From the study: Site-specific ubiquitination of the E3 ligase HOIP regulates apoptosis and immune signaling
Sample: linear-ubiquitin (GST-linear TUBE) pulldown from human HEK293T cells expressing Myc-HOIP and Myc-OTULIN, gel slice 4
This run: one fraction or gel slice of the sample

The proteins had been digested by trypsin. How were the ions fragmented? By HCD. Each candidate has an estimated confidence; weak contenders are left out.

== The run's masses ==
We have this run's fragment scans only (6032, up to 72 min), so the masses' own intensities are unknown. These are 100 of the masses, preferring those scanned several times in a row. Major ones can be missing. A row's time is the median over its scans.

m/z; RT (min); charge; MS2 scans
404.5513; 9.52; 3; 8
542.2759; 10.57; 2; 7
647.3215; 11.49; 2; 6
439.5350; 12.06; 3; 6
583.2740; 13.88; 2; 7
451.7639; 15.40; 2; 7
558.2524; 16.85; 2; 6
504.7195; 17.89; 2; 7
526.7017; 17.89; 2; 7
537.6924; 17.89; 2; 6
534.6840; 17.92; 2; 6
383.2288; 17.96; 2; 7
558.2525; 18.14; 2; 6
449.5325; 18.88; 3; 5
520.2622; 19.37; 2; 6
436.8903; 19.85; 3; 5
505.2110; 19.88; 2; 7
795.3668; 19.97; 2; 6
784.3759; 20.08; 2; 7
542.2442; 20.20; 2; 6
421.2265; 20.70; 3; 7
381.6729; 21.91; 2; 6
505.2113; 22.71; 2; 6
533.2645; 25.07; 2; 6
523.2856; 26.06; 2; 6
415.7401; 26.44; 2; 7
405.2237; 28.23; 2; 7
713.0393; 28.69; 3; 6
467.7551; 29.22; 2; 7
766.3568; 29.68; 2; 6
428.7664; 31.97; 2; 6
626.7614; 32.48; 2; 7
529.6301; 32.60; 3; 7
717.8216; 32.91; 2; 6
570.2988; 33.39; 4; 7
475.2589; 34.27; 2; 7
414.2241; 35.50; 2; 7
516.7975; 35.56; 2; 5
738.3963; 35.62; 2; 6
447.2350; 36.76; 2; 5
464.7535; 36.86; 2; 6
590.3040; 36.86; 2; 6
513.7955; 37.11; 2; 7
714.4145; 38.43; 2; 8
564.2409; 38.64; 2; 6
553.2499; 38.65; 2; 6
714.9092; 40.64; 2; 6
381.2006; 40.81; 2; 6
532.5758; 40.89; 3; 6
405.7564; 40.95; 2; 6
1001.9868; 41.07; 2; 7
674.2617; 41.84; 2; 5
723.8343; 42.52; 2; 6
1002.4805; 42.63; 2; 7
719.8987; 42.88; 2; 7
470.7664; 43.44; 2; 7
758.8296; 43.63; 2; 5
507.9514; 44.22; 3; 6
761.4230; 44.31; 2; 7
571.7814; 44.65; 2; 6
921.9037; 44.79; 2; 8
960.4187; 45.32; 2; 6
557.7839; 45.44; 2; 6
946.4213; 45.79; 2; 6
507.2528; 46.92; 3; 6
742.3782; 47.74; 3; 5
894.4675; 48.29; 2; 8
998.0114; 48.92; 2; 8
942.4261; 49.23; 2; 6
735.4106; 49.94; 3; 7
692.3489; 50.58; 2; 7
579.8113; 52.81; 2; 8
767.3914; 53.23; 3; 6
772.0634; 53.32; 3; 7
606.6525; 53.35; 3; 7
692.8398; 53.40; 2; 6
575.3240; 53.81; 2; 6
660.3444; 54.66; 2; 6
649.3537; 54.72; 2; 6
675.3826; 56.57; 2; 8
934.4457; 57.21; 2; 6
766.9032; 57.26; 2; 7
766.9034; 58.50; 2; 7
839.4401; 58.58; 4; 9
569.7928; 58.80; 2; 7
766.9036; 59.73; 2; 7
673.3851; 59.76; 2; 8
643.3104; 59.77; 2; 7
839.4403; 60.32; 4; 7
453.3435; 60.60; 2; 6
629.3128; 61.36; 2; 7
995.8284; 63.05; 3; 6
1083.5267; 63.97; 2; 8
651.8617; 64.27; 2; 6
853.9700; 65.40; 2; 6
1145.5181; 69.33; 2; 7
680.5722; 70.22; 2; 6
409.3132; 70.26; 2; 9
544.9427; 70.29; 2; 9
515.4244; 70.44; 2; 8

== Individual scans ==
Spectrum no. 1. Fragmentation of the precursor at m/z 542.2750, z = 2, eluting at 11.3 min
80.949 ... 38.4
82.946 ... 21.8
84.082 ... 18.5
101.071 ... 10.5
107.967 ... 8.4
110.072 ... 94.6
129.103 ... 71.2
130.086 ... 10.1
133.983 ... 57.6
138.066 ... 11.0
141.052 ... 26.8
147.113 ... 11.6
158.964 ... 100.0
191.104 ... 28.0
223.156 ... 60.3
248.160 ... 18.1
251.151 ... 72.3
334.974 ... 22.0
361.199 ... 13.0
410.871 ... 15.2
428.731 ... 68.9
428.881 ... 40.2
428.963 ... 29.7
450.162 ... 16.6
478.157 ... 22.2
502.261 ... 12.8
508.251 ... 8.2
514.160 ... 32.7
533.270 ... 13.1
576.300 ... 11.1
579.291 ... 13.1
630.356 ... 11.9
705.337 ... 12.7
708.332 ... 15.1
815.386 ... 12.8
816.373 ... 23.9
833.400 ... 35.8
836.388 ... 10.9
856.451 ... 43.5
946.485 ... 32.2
Peak identities: y1 = 147.113, y2 = 248.160, y5 = 576.300, y6 = 705.337, y7 = 833.400, y8 = 946.485, b2 = 251.151, b4 = 508.251, b5 = 579.291, b6 = 708.332, b7 = 836.388, y1-H2O = 129.103, y1-NH3 = 130.086, y7-H2O = 815.386, y7-NH3 = 816.373, b3-H2O = 361.199, a2 = 223.156, prec-H2O++ = 533.270, Imm-K-NH3 = 84.082, Imm-Q = 101.071, Imm-H = 110.072
Matches:
  HLQEAEQTK	99%

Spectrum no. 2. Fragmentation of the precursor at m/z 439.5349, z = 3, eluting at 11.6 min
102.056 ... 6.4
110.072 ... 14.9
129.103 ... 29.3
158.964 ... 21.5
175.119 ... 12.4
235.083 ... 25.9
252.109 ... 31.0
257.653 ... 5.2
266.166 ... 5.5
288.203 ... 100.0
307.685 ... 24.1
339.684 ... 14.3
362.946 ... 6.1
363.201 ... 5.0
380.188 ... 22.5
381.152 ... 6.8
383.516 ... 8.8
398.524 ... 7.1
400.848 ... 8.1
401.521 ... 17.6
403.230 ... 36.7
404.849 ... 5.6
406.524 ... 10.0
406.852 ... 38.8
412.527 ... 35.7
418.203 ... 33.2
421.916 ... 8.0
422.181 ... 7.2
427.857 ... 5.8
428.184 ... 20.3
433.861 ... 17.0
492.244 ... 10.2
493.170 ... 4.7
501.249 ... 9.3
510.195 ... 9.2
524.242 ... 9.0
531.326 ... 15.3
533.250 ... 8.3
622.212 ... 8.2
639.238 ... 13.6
Peak identities: y1 = 175.119, y2 = 288.203, y3 = 403.230, y4 = 531.326, y4++ = 266.166, y5++ = 339.684, y8++ = 533.250, y9+++ = 401.521, b2 = 252.109, b3 = 381.152, b4 = 510.195, b5 = 639.238, y4-NH3++ = 257.653, y5-CH4SO++ = 307.685, y8-CH4SO++ = 501.249, y8-H2O++ = 524.242, b2-NH3 = 235.083, b4-NH3 = 493.170, b5-NH3 = 622.212, prec-CH4SO+++ = 418.203, prec-NH3+++ = 433.861, Imm-E = 102.056, Imm-H = 110.072
Matches:
  NHEEEM(+15.99)KDLR	99%

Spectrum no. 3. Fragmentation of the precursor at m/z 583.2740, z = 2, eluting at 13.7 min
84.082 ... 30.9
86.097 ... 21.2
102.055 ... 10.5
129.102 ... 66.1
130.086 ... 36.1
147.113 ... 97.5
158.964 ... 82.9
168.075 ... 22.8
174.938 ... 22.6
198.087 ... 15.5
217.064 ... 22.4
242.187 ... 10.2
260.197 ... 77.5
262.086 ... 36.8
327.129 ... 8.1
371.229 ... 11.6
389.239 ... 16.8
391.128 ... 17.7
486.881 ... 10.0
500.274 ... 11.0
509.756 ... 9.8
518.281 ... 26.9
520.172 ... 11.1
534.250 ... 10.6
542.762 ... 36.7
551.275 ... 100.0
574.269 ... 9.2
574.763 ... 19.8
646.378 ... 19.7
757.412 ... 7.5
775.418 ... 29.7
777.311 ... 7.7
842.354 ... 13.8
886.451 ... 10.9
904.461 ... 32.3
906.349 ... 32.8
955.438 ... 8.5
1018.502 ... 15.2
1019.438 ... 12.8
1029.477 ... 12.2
Peak identities: y1 = 147.113, y2 = 260.197, y3 = 389.239, y4 = 518.281, y5 = 646.378, y6 = 775.418, y7 = 904.461, y8 = 1018.502, y8++ = 509.756, b2 = 262.086, b3 = 391.128, b4 = 520.172, b6 = 777.311, b7 = 906.349, b8 = 1019.438, y1-H2O = 129.102, y1-NH3 = 130.086, y2-H2O = 242.187, y3-H2O = 371.229, y4-H2O = 500.274, y6-H2O = 757.412, y7-H2O = 886.451, b2-CH4SO = 198.087, b3-CH4SO = 327.129, b7-CH4SO = 842.354, b8-CH4SO = 955.438, prec-CH4SO++ = 551.275, prec-H2O++ = 574.269, prec-NH3++ = 574.763, Imm-K-NH3 = 84.082, Imm-L/I = 86.097, Imm-E = 102.055
Matches:
  M(+15.99)NEEKEELK	99%

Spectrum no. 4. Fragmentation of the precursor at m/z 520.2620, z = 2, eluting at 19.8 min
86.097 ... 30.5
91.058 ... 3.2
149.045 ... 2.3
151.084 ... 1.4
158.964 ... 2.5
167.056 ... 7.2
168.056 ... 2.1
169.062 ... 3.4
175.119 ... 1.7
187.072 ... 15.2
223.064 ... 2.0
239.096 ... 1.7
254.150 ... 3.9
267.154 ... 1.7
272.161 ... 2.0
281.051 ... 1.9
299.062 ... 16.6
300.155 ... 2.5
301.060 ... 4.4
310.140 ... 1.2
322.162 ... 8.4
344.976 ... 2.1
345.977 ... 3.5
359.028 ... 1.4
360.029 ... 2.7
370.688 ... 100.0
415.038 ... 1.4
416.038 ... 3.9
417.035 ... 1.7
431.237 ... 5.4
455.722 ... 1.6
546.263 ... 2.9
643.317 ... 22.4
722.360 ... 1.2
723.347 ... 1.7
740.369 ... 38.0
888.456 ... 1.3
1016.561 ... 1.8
Peak identities: y1 = 175.119, y3 = 431.237, y4 = 546.263, y5 = 643.317, y5++ = 322.162, y6 = 740.369, y6++ = 370.688, b2 = 187.072, b3 = 300.155, y6-H2O = 722.360, y6-NH3 = 723.347, b2-H2O = 169.062, a3 = 272.161, int. PPD = 310.140, Imm-L/I = 86.097
Matches:
  EGIPPDQQR	99%

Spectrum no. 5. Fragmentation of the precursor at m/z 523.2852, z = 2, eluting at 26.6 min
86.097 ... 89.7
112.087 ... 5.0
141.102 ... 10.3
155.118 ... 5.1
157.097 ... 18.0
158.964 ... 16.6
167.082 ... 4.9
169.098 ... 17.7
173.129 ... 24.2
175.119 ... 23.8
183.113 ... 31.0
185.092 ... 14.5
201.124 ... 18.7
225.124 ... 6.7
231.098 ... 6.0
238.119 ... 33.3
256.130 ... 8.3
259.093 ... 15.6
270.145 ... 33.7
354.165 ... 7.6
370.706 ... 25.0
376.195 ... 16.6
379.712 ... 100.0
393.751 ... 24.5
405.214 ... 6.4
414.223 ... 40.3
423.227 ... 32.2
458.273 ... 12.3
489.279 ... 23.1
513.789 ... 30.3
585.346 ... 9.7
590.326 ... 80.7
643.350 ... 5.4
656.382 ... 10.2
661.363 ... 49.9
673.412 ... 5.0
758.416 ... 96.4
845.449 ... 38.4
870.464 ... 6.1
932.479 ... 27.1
Peak identities: y1 = 175.119, y3 = 376.195, y4 = 489.279, y5 = 590.326, y6 = 661.363, y7 = 758.416, y7++ = 379.712, y8 = 845.449, y8++ = 423.227, y9 = 932.479, b2 = 201.124, y6-H2O = 643.350, y7-H2O++ = 370.706, y8-H2O++ = 414.223, b2-H2O = 183.113, b3-H2O = 270.145, a2 = 173.129, int. PA-CO = 141.102, int. SP-CO = 157.097, int. SP-H2O = 167.082, int. PA = 169.098, int. SP = 185.092, int. SPA-H2O = 238.119, int. SPA = 256.130, Imm-L/I = 86.097, Imm-R-NH3 = 112.087
Matches:
  LSSPATLNSR	99%

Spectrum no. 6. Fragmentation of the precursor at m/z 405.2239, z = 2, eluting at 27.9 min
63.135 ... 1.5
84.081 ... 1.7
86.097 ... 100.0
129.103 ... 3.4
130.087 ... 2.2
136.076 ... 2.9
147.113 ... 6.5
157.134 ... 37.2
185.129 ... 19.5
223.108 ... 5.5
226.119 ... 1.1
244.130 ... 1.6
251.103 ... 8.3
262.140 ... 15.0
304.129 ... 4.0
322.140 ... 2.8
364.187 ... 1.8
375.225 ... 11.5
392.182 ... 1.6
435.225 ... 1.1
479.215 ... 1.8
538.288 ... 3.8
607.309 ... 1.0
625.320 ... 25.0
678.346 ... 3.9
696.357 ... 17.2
Peak identities: y1 = 147.113, y2 = 262.140, y3 = 375.225, y4 = 538.288, y5 = 625.320, y6 = 696.357, b2 = 185.129, b4 = 435.225, y1-H2O = 129.103, y1-NH3 = 130.087, y2-H2O = 244.130, y5-H2O = 607.309, y6-H2O = 678.346, a2 = 157.134, int. SY-CO = 223.108, int. SY = 251.103, int. ASY-H2O = 304.129, int. ASY = 322.140, int. SYL = 364.187, int. YLD = 392.182, int. SYLD = 479.215, Imm-K-NH3 = 84.081, Imm-L/I = 86.097, Imm-Y = 136.076
Matches:
  LASYLDK	99%

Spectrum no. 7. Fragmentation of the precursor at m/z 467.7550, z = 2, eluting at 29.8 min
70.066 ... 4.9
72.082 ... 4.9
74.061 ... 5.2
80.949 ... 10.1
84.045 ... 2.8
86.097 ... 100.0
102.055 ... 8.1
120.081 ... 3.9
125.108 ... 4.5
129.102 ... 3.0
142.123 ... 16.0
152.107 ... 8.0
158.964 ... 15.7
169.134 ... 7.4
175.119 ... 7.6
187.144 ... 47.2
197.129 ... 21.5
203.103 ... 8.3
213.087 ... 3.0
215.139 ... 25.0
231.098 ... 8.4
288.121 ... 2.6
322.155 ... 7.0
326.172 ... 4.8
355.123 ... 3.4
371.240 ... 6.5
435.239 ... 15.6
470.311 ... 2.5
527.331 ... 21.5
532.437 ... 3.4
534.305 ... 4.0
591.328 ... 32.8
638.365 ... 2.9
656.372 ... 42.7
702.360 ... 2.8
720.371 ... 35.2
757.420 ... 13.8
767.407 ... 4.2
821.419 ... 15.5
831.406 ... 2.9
Peak identities: y1 = 175.119, y2 = 322.155, y3 = 435.239, y4 = 534.305, y5 = 591.328, y6 = 720.371, y7 = 821.419, b2 = 215.139, y3-CH4SO = 371.240, y4-CH4SO = 470.311, y5-CH4SO = 527.331, y6-CH4SO = 656.372, y6-H2O = 702.360, y7-CH4SO = 757.420, b2-H2O = 197.129, b3-H2O = 326.172, a2 = 187.144, int. TE-CO = 203.103, int. TE-H2O = 213.087, int. TE = 231.098, int. TEG = 288.121, Imm-V = 72.082, Imm-T = 74.061, Imm-E-H2O = 84.045, Imm-L/I = 86.097, Imm-E = 102.055
Matches:
  LTEGVLM(+15.99)R	99%

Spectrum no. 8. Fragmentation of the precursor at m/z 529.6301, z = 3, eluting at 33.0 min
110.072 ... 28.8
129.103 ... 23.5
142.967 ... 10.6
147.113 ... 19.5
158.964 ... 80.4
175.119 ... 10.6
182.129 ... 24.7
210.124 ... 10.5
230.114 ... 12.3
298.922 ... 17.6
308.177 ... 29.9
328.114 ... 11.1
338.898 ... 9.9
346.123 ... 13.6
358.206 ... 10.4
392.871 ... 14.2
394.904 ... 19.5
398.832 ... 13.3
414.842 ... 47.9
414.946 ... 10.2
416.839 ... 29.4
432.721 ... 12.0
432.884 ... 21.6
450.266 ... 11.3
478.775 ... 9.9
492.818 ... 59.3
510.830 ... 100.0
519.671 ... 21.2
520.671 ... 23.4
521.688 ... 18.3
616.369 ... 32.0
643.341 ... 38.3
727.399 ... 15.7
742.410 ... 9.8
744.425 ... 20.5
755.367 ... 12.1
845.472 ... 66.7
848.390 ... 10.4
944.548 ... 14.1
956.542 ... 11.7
Peak identities: y1 = 147.113, y6 = 744.425, y7 = 845.472, b6 = 742.410, b8 = 956.542, b8++ = 478.775, y1-H2O = 129.103, y6-NH3 = 727.399
Matches:
  KENKELTLENQIK	90%

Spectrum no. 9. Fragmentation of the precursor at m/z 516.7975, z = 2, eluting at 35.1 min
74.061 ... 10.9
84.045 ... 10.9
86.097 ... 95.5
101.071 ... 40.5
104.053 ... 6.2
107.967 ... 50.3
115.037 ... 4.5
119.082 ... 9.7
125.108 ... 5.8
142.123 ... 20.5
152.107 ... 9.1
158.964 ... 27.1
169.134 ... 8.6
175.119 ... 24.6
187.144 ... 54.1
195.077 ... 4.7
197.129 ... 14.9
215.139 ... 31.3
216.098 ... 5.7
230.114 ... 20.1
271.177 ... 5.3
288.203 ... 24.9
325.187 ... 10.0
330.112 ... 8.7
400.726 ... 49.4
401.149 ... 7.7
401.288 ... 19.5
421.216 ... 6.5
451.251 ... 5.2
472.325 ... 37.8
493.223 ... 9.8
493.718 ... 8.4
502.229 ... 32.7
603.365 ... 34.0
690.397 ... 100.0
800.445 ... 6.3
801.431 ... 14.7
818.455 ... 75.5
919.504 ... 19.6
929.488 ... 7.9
Peak identities: y1 = 175.119, y2 = 288.203, y3 = 401.288, y4 = 472.325, y5 = 603.365, y6 = 690.397, y7 = 818.455, y8 = 919.504, b2 = 215.139, y2-NH3 = 271.177, y7-H2O = 800.445, y7-NH3 = 801.431, y7-H2O++ = 400.726, y8-H2O++ = 451.251, b2-H2O = 197.129, b3-H2O = 325.187, a2 = 187.144, int. QS = 216.098, int. TQ = 230.114, Imm-T = 74.061, Imm-Q-NH3 = 84.045, Imm-L/I = 86.097, Imm-Q = 101.071, Imm-M = 104.053
Matches:
  LTQSMAIIR	99%

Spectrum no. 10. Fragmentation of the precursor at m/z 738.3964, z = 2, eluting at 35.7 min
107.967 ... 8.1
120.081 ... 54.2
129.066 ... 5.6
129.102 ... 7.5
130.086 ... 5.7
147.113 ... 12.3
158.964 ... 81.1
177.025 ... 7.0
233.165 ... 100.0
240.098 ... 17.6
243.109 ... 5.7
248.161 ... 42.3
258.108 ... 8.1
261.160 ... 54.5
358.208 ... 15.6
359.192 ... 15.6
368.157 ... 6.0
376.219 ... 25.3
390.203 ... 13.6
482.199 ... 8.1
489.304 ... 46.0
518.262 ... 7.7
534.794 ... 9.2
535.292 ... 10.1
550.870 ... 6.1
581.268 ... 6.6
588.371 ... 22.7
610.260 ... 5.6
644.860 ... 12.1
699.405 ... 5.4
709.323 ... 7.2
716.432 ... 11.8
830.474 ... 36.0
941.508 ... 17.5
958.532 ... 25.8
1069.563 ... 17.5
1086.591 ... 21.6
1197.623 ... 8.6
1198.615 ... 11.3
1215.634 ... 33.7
Peak identities: y1 = 147.113, y2 = 248.161, y3 = 376.219, y4 = 489.304, y5 = 588.371, y6 = 716.432, y7 = 830.474, y8 = 958.532, y9 = 1086.591, y10 = 1215.634, b2 = 261.160, b3 = 390.203, b4 = 518.262, y1-H2O = 129.102, y1-NH3 = 130.086, y3-H2O = 358.208, y3-NH3 = 359.192, y6-NH3 = 699.405, y8-NH3 = 941.508, y9-NH3 = 1069.563, y9-H2O++ = 534.794, y10-H2O = 1197.623, y10-NH3 = 1198.615, a2 = 233.165, int. EQ-H2O = 240.098, int. QN = 243.109, int. EQ = 258.108, Imm-F = 120.081, y9-H2O++ iso1 = 535.292
Matches:
  FLEQQNQVLQTK	99%

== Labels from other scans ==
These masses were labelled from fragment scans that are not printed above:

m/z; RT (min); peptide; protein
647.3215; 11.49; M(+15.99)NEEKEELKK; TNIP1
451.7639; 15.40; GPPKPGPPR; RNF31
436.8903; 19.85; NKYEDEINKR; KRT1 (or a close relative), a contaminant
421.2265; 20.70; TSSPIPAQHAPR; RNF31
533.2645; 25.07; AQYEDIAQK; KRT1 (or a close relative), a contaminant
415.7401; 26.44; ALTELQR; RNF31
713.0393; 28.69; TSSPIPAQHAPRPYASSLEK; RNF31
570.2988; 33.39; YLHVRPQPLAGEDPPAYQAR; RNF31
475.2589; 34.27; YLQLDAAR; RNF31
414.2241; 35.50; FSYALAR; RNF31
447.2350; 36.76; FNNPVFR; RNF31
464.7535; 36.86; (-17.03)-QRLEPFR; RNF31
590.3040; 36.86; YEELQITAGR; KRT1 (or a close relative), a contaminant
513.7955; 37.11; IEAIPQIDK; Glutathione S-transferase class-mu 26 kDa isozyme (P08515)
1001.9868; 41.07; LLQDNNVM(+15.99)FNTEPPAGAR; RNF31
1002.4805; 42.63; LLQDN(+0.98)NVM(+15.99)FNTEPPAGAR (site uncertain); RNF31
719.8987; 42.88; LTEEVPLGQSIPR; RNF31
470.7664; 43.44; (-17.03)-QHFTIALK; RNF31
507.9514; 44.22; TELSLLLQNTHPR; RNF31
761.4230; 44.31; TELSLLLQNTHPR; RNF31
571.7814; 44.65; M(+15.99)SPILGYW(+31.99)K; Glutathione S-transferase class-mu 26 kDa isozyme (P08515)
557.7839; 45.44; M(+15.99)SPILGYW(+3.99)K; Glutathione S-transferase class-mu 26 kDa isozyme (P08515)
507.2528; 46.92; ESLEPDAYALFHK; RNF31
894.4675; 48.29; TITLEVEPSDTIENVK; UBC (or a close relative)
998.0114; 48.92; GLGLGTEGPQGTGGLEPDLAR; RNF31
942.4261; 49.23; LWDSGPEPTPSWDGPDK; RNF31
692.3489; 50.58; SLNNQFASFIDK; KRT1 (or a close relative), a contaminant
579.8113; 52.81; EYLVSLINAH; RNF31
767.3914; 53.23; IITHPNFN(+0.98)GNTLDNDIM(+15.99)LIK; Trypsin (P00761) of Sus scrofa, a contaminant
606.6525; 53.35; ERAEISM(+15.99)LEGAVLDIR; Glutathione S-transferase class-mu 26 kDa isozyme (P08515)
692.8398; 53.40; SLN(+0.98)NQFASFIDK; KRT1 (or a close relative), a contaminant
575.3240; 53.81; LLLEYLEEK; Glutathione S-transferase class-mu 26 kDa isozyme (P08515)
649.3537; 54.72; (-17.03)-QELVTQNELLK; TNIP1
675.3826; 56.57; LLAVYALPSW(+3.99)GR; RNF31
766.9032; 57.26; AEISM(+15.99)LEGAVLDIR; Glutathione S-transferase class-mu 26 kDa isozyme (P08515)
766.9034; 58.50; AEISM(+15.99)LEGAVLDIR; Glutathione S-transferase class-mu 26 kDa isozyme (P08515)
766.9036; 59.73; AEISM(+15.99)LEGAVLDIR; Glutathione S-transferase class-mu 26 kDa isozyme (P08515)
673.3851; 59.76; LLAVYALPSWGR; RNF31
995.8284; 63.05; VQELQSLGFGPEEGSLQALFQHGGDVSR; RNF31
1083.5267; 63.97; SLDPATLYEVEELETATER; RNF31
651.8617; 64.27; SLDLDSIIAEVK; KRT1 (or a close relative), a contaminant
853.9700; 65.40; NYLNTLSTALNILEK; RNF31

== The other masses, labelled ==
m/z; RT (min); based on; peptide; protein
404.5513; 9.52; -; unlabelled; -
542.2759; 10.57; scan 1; HLQEAEQTK; IPO9
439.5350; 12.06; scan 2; NHEEEM(+15.99)KDLR; KRT10 (or a close relative), a contaminant
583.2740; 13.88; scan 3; M(+15.99)NEEKEELK; TNIP1
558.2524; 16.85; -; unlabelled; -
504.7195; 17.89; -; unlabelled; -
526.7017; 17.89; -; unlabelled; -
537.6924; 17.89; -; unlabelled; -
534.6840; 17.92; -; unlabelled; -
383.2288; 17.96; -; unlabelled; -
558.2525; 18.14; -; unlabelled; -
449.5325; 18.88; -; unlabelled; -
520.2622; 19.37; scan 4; EGIPPDQQR; UBC (or a close relative)
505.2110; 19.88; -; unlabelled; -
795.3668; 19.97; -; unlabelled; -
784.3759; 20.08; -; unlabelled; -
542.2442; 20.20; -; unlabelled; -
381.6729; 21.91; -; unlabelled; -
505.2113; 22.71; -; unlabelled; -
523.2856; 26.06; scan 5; LSSPATLNSR; Trypsin (P00761) of Sus scrofa, a contaminant
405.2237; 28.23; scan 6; LASYLDK; KRT16 (or a close relative), a contaminant
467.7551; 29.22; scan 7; LTEGVLM(+15.99)R; RNF31
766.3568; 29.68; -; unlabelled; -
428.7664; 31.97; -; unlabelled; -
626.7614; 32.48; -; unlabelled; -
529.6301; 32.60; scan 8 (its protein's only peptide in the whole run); KENKELTLENQIK; JMJD1C (rests on one peptide)
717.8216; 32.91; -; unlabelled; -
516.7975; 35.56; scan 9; LTQSMAIIR; Glutathione S-transferase class-mu 26 kDa isozyme (P08515)
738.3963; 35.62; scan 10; FLEQQNQVLQTK; KRT1 (or a close relative), a contaminant
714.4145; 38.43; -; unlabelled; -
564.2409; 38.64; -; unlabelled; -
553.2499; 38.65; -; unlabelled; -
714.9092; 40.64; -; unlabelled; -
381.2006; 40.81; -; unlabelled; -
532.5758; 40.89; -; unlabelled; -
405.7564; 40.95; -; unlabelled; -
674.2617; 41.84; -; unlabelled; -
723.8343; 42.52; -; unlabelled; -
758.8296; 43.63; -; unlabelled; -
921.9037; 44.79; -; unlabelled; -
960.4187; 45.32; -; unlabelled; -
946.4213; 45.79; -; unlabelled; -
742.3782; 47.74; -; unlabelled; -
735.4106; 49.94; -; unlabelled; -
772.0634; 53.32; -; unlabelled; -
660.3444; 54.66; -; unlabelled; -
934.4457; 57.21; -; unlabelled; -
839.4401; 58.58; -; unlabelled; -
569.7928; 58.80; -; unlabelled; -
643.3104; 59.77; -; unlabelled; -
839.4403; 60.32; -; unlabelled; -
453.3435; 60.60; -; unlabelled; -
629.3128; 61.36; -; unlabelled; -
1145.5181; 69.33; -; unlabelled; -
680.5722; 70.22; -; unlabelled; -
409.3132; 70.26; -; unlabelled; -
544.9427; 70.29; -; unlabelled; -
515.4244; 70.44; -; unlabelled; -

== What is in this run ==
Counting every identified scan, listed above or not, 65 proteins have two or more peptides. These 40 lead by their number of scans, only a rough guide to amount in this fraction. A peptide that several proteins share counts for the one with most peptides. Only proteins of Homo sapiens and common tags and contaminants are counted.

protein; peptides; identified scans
E3 ubiquitin-protein ligase RNF31 (RNF31, Q96EP0); 95; 617
Glutathione S-transferase class-mu 26 kDa isozyme (P08515, Schistosoma japonicum); 28; 215
TNFAIP3-interacting protein 1 (TNIP1, Q15025); 11; 193
Keratin, type II cytoskeletal 1 (KRT1, P04264), a common contaminant; 42; 175
Polyubiquitin-C (UBC, P0CG48) (or a close relative); 13; 107
Keratin, type I cytoskeletal 9 (KRT9, P35527), a common contaminant; 23; 97
Keratin, type I cytoskeletal 10 (KRT10, P13645), a common contaminant; 28; 96
Trypsin (P00761, Sus scrofa), a common contaminant; 14; 83
Keratin, type II cytoskeletal 2 epidermal (KRT2, P35908), a common contaminant; 27; 54
Keratin, type I cytoskeletal 16 (KRT16, P08779), a common contaminant; 14; 33
DNA damage-binding protein 1 (DDB1, Q16531); 19; 24
Keratin, type II cytoskeletal 5 (KRT5, P13647), a common contaminant; 17; 24
Heat shock 70 kDa protein 1A (HSPA1A, P0DMV8); 14; 20
Cullin-associated NEDD8-dissociated protein 1 (CAND1, Q86VP6); 17; 19
Leucine--tRNA ligase, cytoplasmic (LARS1, Q9P2J5); 15; 18
ATP-citrate synthase (ACLY, P53396); 14; 18
Keratin, type II cytoskeletal 6A (KRT6A, P02538), a common contaminant; 12; 18
Keratin, type I cytoskeletal 14 (KRT14, P02533), a common contaminant; 9; 15
Heterogeneous nuclear ribonucleoprotein U (HNRNPU, Q00839); 11; 14
TRPM8 channel-associated factor 1 (TCAF1, Q9Y4C2); 11; 13
Poly [ADP-ribose] polymerase 1 (PARP1, P09874); 9; 10
DNA polymerase delta catalytic subunit (POLD1, P28340); 7; 8
Matrin-3 (MATR3, P43243); 6; 8
Heat shock cognate 71 kDa protein (HSPA8, P11142); 5; 7
Hornerin (HRNR, Q86YZ3), a common contaminant; 4; 7
Spliceosome associated factor 3, U4/U6 recycling protein (SART3, Q15020); 5; 6
Cytochrome c (CYCS, P62894, Bos taurus), a common contaminant; 5; 6
Ubiquitin thioesterase otulin (OTULIN, Q96BN8); 4; 6
Heat shock protein HSP 90-beta (HSP90AB1, P08238) (or a close relative); 5; 5
Kinesin-1 heavy chain (KIF5B, P33176); 5; 5
Protein transport protein Sec24C (SEC24C, P53992); 4; 4
Condensin complex subunit 3 (NCAPG, Q9BPX3); 4; 4
Importin-7 (IPO7, O95373); 4; 4
Importin-9 (IPO9, Q96P70); 4; 4
FACT complex subunit SPT16 (SUPT16H, Q9Y5B9); 4; 4
17S U2 SnRNP complex component HTATSF1 (HTATSF1, O43719); 4; 4
Alpha-S2-casein (CSN1S2, P02663, Bos taurus), a common contaminant; 4; 4
General transcription factor II-I (GTF2I, P78347); 3; 4
Keratin, type II cytoskeletal 78 (KRT78, Q8N1N4), a common contaminant; 3; 3
Desmoplakin (DSP, P15924); 3; 3